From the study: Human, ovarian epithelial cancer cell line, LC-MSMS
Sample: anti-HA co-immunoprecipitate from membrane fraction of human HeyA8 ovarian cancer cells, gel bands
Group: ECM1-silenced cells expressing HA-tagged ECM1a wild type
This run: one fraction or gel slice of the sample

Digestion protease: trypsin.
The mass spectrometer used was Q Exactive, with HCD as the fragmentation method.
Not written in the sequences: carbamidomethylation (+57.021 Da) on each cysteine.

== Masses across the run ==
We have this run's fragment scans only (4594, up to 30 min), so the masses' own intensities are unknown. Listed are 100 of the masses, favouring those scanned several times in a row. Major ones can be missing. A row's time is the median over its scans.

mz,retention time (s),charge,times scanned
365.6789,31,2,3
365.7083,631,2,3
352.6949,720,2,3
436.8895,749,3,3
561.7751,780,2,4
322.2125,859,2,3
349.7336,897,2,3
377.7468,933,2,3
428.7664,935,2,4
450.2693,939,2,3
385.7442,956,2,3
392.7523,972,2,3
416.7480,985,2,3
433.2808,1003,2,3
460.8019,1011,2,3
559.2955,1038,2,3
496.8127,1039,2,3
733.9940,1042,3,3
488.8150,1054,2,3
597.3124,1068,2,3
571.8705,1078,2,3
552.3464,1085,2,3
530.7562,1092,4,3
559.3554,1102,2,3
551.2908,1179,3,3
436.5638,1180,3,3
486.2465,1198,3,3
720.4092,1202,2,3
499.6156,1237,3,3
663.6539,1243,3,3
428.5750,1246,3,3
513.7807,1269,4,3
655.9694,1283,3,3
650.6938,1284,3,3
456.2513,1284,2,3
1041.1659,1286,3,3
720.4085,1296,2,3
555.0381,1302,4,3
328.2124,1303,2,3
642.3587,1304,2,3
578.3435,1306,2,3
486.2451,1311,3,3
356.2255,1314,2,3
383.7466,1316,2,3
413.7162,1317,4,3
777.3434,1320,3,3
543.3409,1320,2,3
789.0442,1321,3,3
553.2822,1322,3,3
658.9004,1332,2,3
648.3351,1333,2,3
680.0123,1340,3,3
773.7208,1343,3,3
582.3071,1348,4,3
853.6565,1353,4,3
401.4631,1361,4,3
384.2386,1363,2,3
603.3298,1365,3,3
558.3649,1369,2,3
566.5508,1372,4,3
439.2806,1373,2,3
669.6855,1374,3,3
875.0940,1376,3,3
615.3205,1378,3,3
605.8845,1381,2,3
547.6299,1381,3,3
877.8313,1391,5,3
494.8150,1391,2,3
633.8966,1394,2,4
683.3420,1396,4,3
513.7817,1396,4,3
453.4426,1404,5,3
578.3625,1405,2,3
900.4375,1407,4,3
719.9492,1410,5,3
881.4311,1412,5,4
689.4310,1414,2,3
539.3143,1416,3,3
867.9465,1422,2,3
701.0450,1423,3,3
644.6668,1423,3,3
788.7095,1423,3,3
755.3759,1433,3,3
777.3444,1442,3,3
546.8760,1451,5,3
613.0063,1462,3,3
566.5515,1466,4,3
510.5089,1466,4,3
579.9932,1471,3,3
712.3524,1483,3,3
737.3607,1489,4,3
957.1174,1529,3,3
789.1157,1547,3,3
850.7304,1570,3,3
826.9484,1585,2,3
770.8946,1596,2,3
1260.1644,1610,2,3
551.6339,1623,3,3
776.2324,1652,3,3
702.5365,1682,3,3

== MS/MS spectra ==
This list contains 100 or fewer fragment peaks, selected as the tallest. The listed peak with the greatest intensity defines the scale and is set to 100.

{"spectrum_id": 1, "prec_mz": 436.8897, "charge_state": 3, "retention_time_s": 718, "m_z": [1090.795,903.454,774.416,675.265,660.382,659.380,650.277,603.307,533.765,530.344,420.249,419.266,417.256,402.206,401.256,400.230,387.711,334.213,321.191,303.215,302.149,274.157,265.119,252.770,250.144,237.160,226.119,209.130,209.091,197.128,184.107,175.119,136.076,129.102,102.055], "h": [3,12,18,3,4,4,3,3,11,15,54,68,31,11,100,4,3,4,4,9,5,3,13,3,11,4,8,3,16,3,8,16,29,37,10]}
Rank 1: NKYEDEINKR
Match confidence: near certain
From: Keratin, type II cytoskeletal 1 (KRT1, P04264) (or a close relative), a common contaminant
Labelled peaks: 175.119 (y1); 303.215 (y2); 417.256 (y3); 209.130 (y3^2); 530.344 (y4); 659.380 (y5); 774.416 (y6); 387.711 (y6^2); 903.454 (y7); 533.765 (y8^2); 650.277 (b5); 400.230 (y3-NH3); 321.191 (y5-H2O^2); 226.119 (b2-NH3); 102.055 (Imm-E); 136.076 (Imm-Y)

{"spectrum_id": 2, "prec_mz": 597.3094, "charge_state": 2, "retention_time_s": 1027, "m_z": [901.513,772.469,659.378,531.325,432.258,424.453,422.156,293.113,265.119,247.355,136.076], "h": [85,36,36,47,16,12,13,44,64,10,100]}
Rank 1: YEELQVTVGR
Match confidence: near certain
From: Keratin, type II cytoskeletal 2 epidermal (KRT2, P35908) (or a close relative), a common contaminant
Labelled peaks: 432.258 (y4); 531.325 (y5); 659.378 (y6); 772.469 (y7); 901.513 (y8); 293.113 (b2); 422.156 (b3); 265.119 (a2); 136.076 (Imm-Y)

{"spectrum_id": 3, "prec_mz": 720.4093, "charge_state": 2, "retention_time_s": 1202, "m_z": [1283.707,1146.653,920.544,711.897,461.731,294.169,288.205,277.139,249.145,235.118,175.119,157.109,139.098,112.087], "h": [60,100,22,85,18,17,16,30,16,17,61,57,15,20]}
Rank 1: RHPEYAVSVLLR
Match confidence: very likely
From: Albumin (ALB, P02769, Bos taurus), a common contaminant
Labelled peaks: 175.119 (y1); 288.205 (y2); 920.544 (y8); 1146.653 (y10); 1283.707 (y11); 294.169 (b2); 157.109 (y1-H2O); 277.139 (b2-NH3); 461.731 (b8-H2O^2); 711.897 (parent-NH3^2); 235.118 (internal HP); 112.087 (Imm-R-NH3)

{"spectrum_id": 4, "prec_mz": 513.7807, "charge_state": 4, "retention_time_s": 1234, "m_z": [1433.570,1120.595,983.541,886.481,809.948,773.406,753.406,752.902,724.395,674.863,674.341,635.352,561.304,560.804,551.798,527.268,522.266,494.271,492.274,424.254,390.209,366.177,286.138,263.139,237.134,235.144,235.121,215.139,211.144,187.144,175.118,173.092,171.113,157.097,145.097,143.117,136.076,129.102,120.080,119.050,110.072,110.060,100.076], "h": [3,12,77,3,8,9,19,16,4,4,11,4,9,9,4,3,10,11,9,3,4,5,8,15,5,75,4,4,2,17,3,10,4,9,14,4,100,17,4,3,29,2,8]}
Rank 1: YVATLGVEVHPLVFHTNR
Match confidence: near certain
From: GTP-binding nuclear protein Ran (RAN, P62826)
Labelled peaks: 175.118 (y1); 390.209 (y3); 527.268 (y4); 674.341 (y5); 773.406 (y6); 886.481 (y7); 983.541 (y8); 492.274 (y8^2); 1120.595 (y9); 560.804 (y9^2); 674.863 (y11^2); 724.395 (y12^2); 752.902 (y13^2); 263.139 (b2); 551.798 (y9-H2O^2); 235.144 (a2); 129.102 (internal GV-CO); 143.117 (internal VA-CO); 145.097 (internal AT-CO); 157.097 (internal GV); 171.113 (internal VA); 173.092 (internal AT); 187.144 (internal TL-CO); 211.144 (internal PL); 215.139 (internal TL); 235.121 (internal HP); 237.134 (internal VH); 286.138 (internal GVE); 366.177 (internal EVH); 110.072 (Imm-H); 120.080 (Imm-F); 136.076 (Imm-Y); 561.304 (y9^2 isotope); 753.406 (y13^2 isotope)

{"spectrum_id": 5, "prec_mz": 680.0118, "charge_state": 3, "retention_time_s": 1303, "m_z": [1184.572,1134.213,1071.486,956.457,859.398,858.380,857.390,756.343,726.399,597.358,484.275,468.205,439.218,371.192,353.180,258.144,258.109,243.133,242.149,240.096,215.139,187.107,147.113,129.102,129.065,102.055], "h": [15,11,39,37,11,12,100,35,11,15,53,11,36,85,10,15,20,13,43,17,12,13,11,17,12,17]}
Rank 1: IQEIIEQLDVTTSEYEK
Match confidence: near certain
From: 60 kDa heat shock protein, mitochondrial (HSPD1, P10809)
Labelled peaks: 147.113 (y1); 439.218 (y3); 756.343 (y6); 857.390 (y7); 956.457 (y8); 1071.486 (y9); 1184.572 (y10); 242.149 (b2); 371.192 (b3); 484.275 (b4); 597.358 (b5); 726.399 (b6); 129.102 (y1-H2O); 258.144 (y2-H2O); 353.180 (b3-H2O); 215.139 (internal EI-CO); 240.096 (internal QE-H2O); 243.133 (internal EI); 258.109 (internal QE); 102.055 (Imm-E)

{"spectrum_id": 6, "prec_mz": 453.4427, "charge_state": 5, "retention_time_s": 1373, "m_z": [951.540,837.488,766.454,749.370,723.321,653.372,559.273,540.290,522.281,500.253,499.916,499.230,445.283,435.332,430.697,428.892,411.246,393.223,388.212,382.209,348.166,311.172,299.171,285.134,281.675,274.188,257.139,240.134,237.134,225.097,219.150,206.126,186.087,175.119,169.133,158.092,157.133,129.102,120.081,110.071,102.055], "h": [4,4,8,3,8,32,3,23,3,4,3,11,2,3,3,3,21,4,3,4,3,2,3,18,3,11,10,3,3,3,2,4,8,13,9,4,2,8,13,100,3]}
Rank 1: HFVDSHHQKPVNAIIEHVR
Match confidence: near certain
From: Staphylococcal nuclease domain-containing protein 1 (SND1, Q7KZF4)
Labelled peaks: 175.119 (y1); 274.188 (y2); 411.246 (y3); 206.126 (y3^2); 540.290 (y4); 653.372 (y5); 766.454 (y6); 837.488 (y7); 951.540 (y8); 285.134 (b2); 499.230 (b4); 723.321 (b6); 430.697 (b7^2); 749.370 (b13^2); 499.916 (b13^3); 158.092 (y1-NH3); 522.281 (y4-H2O); 257.139 (a2); 186.087 (internal NA); 225.097 (internal SH); 237.134 (internal HV); 299.171 (internal NAI); 311.172 (internal PVN); 382.209 (internal PVNA); 102.055 (Imm-E); 110.071 (Imm-H); 120.081 (Imm-F); 500.253 (b13^3 isotope)

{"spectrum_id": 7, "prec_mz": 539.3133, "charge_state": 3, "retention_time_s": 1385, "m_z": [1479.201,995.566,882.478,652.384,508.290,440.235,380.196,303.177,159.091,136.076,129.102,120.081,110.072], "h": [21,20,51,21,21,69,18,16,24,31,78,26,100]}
Rank 1: KLEHLITELVHQR
Match confidence: near certain
From: Cytoplasmic dynein 1 heavy chain 1 (DYNC1H1, Q14204)
Labelled peaks: 303.177 (y2); 440.235 (y3); 652.384 (y5); 882.478 (y7); 995.566 (y8); 508.290 (b4); 110.072 (Imm-H)

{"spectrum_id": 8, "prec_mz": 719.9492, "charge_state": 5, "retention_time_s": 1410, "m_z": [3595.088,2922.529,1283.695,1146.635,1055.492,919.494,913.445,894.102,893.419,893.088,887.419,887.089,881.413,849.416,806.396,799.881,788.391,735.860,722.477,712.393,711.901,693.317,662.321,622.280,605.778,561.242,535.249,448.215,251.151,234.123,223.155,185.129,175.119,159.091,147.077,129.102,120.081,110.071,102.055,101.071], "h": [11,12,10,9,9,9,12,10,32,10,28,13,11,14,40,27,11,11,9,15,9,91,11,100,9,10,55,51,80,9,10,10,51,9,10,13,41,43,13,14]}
Rank 1: LHSFESHKDEIFQVQWSPHNETILASSGTDR
Match confidence: very likely
From: Histone-binding protein RBBP4 (RBBP4, Q09028)
Labelled peaks: 175.119 (y1); 448.215 (y4); 535.249 (y5); 622.280 (y6); 693.317 (y7); 806.396 (y8); 919.494 (y9); 251.151 (b2); 605.778 (b10^2); 662.321 (b11^2); 735.860 (b12^2); 799.881 (b13^2); 849.416 (b14^2); 913.445 (b15^2); 893.088 (b22^3); 788.391 (y8-H2O); 234.123 (b4-H2O^2); 223.155 (a2); 185.129 (internal LA); 101.071 (Imm-Q); 102.055 (Imm-E); 110.071 (Imm-H); 120.081 (Imm-F); 159.091 (Imm-W)

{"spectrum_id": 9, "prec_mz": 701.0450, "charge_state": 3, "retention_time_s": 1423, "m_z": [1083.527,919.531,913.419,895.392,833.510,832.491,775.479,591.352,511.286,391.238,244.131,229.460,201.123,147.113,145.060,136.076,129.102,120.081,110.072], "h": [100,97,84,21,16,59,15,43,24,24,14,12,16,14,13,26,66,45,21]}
Rank 1: KGEPVSAEDLGVSGALTVLMK
Match confidence: very likely
From: C-1-tetrahydrofolate synthase, cytoplasmic (MTHFD1, P11586)
Labelled peaks: 147.113 (y1); 391.238 (y3); 591.352 (y5); 775.479 (y7); 832.491 (y8); 919.531 (y9); 511.286 (b5); 913.419 (b9); 1083.527 (b11); 129.102 (y1-H2O); 145.060 (internal SG); 201.123 (internal TV); 244.131 (internal GVS)

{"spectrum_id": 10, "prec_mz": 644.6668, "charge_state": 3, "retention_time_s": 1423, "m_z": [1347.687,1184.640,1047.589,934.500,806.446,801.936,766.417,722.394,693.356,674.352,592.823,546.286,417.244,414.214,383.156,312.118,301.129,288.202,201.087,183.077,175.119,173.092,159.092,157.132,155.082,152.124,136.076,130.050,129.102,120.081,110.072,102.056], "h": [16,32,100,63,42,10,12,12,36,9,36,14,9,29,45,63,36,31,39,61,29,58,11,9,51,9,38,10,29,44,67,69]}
Rank 1: EAEAAIYHLQLFEELR
Match confidence: near certain
From: Pyruvate kinase PKM (PKM, P14618)
Labelled peaks: 175.119 (y1); 288.202 (y2); 417.244 (y3); 546.286 (y4); 693.356 (y5); 806.446 (y6); 934.500 (y7); 1047.589 (y8); 1184.640 (y9); 592.823 (y9^2); 1347.687 (y10); 674.352 (y10^2); 766.417 (y12^2); 801.936 (y13^2); 201.087 (b2); 722.394 (y11-NH3^2); 183.077 (b2-H2O); 312.118 (b3-H2O); 383.156 (b4-H2O); 102.056 (a1); 173.092 (a2); 301.129 (internal YH); 414.214 (internal IYH); 110.072 (Imm-H); 120.081 (Imm-F); 136.076 (Imm-Y)

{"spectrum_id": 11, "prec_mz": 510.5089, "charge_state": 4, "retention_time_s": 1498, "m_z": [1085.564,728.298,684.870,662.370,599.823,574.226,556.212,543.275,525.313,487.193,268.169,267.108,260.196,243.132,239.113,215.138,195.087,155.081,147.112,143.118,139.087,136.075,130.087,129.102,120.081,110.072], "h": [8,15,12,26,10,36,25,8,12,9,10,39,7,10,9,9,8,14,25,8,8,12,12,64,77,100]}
Rank 1: HEYGSPGILEFFHHQLK
Match confidence: near certain
From: Cytoplasmic FMR1-interacting protein 1 (CYFIP1, Q7L576) (or a close relative)
Labelled peaks: 147.112 (y1); 260.196 (y2); 525.313 (y4); 662.370 (y5); 1085.564 (y8); 543.275 (y8^2); 599.823 (y9^2); 684.870 (y11^2); 267.108 (b2); 487.193 (b4); 574.226 (b5); 728.298 (b7); 129.102 (y1-H2O); 130.087 (y1-NH3); 556.212 (b5-H2O); 239.113 (a2); 155.081 (internal PG); 215.138 (internal LE-CO); 243.132 (internal LE); 110.072 (Imm-H); 120.081 (Imm-F); 136.075 (Imm-Y)

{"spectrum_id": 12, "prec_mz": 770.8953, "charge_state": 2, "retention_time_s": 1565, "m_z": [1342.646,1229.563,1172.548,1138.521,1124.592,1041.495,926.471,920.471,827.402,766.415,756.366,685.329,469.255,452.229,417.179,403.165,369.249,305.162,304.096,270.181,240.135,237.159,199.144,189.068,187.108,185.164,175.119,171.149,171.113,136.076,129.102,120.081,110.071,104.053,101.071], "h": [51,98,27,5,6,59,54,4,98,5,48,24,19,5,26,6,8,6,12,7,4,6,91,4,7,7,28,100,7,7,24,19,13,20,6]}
Rank 1: VVIGMDVAASEFFR
Match confidence: near certain
From: Alpha-enolase (ENO1, P06733)
Labelled peaks: 175.119 (y1); 469.255 (y3); 685.329 (y5); 756.366 (y6); 827.402 (y7); 926.471 (y8); 1041.495 (y9); 1172.548 (y10); 1229.563 (y11); 1342.646 (y12); 199.144 (b2); 369.249 (b4); 305.162 (y2-NH3); 452.229 (y3-NH3); 171.149 (a2); 171.113 (internal IG); 189.068 (internal GM); 270.181 (internal VIG); 304.096 (internal GMD); 403.165 (internal GMDV); 417.179 (internal IGMD); 104.053 (Imm-M); 120.081 (Imm-F)

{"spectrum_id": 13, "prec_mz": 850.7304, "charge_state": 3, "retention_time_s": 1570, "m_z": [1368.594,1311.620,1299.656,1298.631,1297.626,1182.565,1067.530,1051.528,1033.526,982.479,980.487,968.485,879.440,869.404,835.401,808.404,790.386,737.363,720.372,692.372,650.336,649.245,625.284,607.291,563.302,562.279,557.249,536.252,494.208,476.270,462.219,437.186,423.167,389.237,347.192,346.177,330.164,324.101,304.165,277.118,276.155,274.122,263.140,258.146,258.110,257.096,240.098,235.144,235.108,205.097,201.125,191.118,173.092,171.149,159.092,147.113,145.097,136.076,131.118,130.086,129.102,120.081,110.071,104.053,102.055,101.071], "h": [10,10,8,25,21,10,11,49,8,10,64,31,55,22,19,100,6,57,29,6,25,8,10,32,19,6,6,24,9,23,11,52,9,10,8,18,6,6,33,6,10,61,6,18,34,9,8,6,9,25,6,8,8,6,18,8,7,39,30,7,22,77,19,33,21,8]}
Rank 1: LCYVALDFEQEMATAASSSSLEK
Match confidence: near certain
From: Actin, cytoplasmic 2 (ACTG1, P63261) (or a close relative)
Labelled peaks: 147.113 (y1); 276.155 (y2); 389.237 (y3); 476.270 (y4); 563.302 (y5); 650.336 (y6); 737.363 (y7); 808.404 (y8); 879.440 (y9); 980.487 (y10); 1051.528 (y11); 1182.565 (y12); 1311.620 (y13); 274.122 (b2); 437.186 (b3); 536.252 (b4); 607.291 (b5); 720.372 (b6); 835.401 (b7); 982.479 (b8); 129.102 (y1-H2O); 130.086 (y1-NH3); 258.146 (y2-H2O); 790.386 (y8-H2O); 1033.526 (y11-H2O); 145.097 (internal AT-CO); 173.092 (internal AT); 201.125 (internal SL); 235.144 (internal YV-CO); 240.098 (internal EQ-H2O); 258.110 (internal EQ); 263.140 (internal YV); 277.118 (internal FE); 324.101 (internal CY); 330.164 (internal SLE); 423.167 (internal CYV); 494.208 (internal CYVA); 101.071 (Imm-Q); 102.055 (Imm-E); 104.053 (Imm-M); 120.081 (Imm-F); 136.076 (Imm-Y)

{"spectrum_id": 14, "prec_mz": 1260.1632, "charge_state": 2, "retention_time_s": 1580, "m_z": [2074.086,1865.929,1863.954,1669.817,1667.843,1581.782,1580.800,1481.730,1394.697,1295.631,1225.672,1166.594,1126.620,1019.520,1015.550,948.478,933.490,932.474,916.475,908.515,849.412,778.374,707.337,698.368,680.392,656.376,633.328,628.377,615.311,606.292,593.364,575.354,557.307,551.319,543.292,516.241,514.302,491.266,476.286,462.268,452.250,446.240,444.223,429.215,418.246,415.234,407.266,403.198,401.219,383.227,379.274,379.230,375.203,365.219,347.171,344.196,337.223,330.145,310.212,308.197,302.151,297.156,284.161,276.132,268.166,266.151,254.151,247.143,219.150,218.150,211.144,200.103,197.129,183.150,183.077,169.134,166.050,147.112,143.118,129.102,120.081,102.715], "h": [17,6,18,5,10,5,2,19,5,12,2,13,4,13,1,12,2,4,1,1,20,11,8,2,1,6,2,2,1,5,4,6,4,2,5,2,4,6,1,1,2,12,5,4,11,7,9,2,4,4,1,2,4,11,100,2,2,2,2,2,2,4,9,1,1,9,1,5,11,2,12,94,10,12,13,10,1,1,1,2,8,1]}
Rank 1: AQFVPLPVSVSVEFAVAATDCIAK
Match confidence: near certain
From: Alpha-2-HS-glycoprotein (AHSG, P12763, Bos taurus), a common contaminant
Labelled peaks: 147.112 (y1); 218.150 (y2); 491.266 (y4); 606.292 (y5); 707.337 (y6); 778.374 (y7); 849.412 (y8); 948.478 (y9); 1019.520 (y10); 1166.594 (y11); 1295.631 (y12); 1394.697 (y13); 1481.730 (y14); 1580.800 (y15); 1667.843 (y16); 1863.954 (y18); 932.474 (y18^2); 2074.086 (y20); 200.103 (b2); 347.171 (b3); 446.240 (b4); 543.292 (b5); 656.376 (b6); 129.102 (y1-H2O); 183.077 (b2-NH3); 330.145 (b3-NH3); 429.215 (b4-NH3); 418.246 (a4); 169.134 (internal VP-CO); 183.150 (internal PL-CO); 197.129 (internal VP); 211.144 (internal PL); 219.150 (internal FV-CO); 247.143 (internal FV); 266.151 (internal PVS-H2O); 276.132 (internal QF); 284.161 (internal PVS); 308.197 (internal PLP); 310.212 (internal VPL); 344.196 (internal FVP); 375.203 (internal QFV); 383.227 (internal PVSV); 407.266 (internal VPLP); 593.364 (internal PLPVSV); 120.081 (Imm-F)

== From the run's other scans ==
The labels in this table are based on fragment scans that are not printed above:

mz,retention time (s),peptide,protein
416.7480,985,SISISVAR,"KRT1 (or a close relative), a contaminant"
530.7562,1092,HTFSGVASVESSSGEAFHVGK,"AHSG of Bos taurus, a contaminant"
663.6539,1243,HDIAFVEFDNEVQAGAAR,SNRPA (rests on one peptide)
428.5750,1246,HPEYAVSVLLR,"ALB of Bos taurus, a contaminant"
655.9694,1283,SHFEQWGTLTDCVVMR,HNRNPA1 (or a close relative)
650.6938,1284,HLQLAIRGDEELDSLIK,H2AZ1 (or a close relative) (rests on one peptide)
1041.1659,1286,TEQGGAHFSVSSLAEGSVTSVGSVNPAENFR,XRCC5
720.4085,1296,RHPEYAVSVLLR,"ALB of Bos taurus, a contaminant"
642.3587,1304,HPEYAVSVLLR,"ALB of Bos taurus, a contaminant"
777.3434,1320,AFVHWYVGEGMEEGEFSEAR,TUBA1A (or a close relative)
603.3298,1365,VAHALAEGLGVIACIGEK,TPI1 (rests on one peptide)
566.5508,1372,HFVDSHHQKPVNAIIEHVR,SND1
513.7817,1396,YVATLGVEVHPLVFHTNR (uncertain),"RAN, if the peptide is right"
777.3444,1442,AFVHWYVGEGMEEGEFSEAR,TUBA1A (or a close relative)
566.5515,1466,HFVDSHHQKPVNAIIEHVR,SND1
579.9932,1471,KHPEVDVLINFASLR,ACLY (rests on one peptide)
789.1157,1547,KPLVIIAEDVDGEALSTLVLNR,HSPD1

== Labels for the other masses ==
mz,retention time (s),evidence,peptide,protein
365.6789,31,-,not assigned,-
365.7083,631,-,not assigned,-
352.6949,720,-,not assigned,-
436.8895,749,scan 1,NKYEDEINKR,"KRT1 (or a close relative), a contaminant"
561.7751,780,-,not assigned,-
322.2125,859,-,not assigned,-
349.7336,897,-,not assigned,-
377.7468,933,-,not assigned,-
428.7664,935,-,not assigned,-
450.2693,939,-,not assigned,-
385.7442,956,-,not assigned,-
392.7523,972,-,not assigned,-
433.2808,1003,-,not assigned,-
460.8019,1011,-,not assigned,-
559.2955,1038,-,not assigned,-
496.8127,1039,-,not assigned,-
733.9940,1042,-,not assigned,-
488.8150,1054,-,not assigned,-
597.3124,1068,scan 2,YEELQVTVGR,"KRT2 (or a close relative), a contaminant"
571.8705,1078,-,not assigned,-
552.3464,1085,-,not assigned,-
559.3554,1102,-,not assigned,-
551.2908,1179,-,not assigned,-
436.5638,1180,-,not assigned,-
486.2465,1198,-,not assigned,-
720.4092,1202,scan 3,RHPEYAVSVLLR,"ALB of Bos taurus, a contaminant"
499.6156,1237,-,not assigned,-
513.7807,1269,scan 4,YVATLGVEVHPLVFHTNR,RAN
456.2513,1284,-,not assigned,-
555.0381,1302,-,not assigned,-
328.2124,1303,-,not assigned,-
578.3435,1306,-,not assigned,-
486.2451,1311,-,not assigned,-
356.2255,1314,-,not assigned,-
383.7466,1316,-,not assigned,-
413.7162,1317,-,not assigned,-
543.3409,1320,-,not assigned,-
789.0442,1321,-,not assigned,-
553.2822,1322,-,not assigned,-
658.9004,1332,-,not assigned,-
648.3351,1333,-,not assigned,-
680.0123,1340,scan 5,IQEIIEQLDVTTSEYEK,HSPD1
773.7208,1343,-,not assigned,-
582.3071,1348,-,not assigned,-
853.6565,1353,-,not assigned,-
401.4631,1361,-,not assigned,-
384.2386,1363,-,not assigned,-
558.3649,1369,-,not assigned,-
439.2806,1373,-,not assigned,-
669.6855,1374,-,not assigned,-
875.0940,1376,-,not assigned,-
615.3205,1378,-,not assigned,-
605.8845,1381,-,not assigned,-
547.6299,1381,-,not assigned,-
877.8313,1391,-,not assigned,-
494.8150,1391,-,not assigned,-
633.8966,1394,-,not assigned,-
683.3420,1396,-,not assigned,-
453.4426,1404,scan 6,HFVDSHHQKPVNAIIEHVR,SND1
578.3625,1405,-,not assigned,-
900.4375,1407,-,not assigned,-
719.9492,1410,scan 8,LHSFESHKDEIFQVQWSPHNETILASSGTDR,RBBP4
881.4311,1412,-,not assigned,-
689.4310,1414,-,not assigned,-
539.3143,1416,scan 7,KLEHLITELVHQR,DYNC1H1
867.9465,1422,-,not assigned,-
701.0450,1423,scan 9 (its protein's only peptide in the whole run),KGEPVSAEDLGVSGALTVLMK,MTHFD1 (rests on one peptide)
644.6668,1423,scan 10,EAEAAIYHLQLFEELR,PKM
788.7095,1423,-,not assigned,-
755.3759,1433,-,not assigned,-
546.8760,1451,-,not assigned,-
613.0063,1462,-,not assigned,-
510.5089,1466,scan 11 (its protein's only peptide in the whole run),HEYGSPGILEFFHHQLK,CYFIP1 (or a close relative) (rests on one peptide)
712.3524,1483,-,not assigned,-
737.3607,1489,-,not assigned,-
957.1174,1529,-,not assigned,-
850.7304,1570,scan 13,LCYVALDFEQEMATAASSSSLEK,ACTG1 (or a close relative)
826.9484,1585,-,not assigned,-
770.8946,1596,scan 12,VVIGMDVAASEFFR,ENO1
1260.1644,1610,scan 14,AQFVPLPVSVSVEFAVAATDCIAK,"AHSG of Bos taurus, a contaminant"
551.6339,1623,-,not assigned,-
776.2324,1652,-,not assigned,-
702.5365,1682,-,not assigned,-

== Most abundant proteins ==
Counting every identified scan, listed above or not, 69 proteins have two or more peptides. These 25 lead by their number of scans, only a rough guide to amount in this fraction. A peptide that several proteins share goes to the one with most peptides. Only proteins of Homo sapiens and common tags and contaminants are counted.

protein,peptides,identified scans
"Keratin, type II cytoskeletal 1 (KRT1, P04264), a common contaminant",35,63
"Albumin (ALB, P02769, Bos taurus), a common contaminant",19,47
"Heat shock protein HSP 90-beta (HSP90AB1, P08238)",5,42
"Keratin, type I cytoskeletal 10 (KRT10, P13645), a common contaminant",26,36
"Keratin, type I cytoskeletal 9 (KRT9, P35527), a common contaminant",22,35
"Alpha-2-HS-glycoprotein (AHSG, P12763, Bos taurus), a common contaminant",5,35
"Elongation factor 1-alpha 1 (EEF1A1, P68104) (or a close relative)",2,32
"Desmoplakin (DSP, P15924)",23,23
"Hornerin (HRNR, Q86YZ3), a common contaminant",18,22
"Keratin, type II cytoskeletal 2 epidermal (KRT2, P35908), a common contaminant",18,21
"60 kDa heat shock protein, mitochondrial (HSPD1, P10809)",10,19
"Endoplasmin (HSP90B1, P14625)",17,17
"Keratin, type II cytoskeletal 5 (KRT5, P13647), a common contaminant",13,16
"Trypsin (P00761, Sus scrofa), a common contaminant",8,16
"Glyceraldehyde-3-phosphate dehydrogenase (GAPDH, P04406)",3,15
"Tubulin alpha-1A chain (TUBA1A, Q71U36) (or a close relative)",3,15
"Keratin, type I cytoskeletal 14 (KRT14, P02533), a common contaminant",11,13
"Keratin, type II cytoskeletal 6C (KRT6C, P48668) (or a close relative), a common contaminant",12,12
"Pyruvate kinase PKM (PKM, P14618)",5,11
"Cytoplasmic dynein 1 heavy chain 1 (DYNC1H1, Q14204)",3,11
"Transketolase (TKT, P29401)",4,9
"Staphylococcal nuclease domain-containing protein 1 (SND1, Q7KZF4)",2,8
"Keratin, type I cytoskeletal 16 (KRT16, P08779), a common contaminant",6,7
"Neutral alpha-glucosidase AB (GANAB, Q14697)",5,7
"Heterogeneous nuclear ribonucleoprotein A1 (HNRNPA1, P09651) (or a close relative)",3,7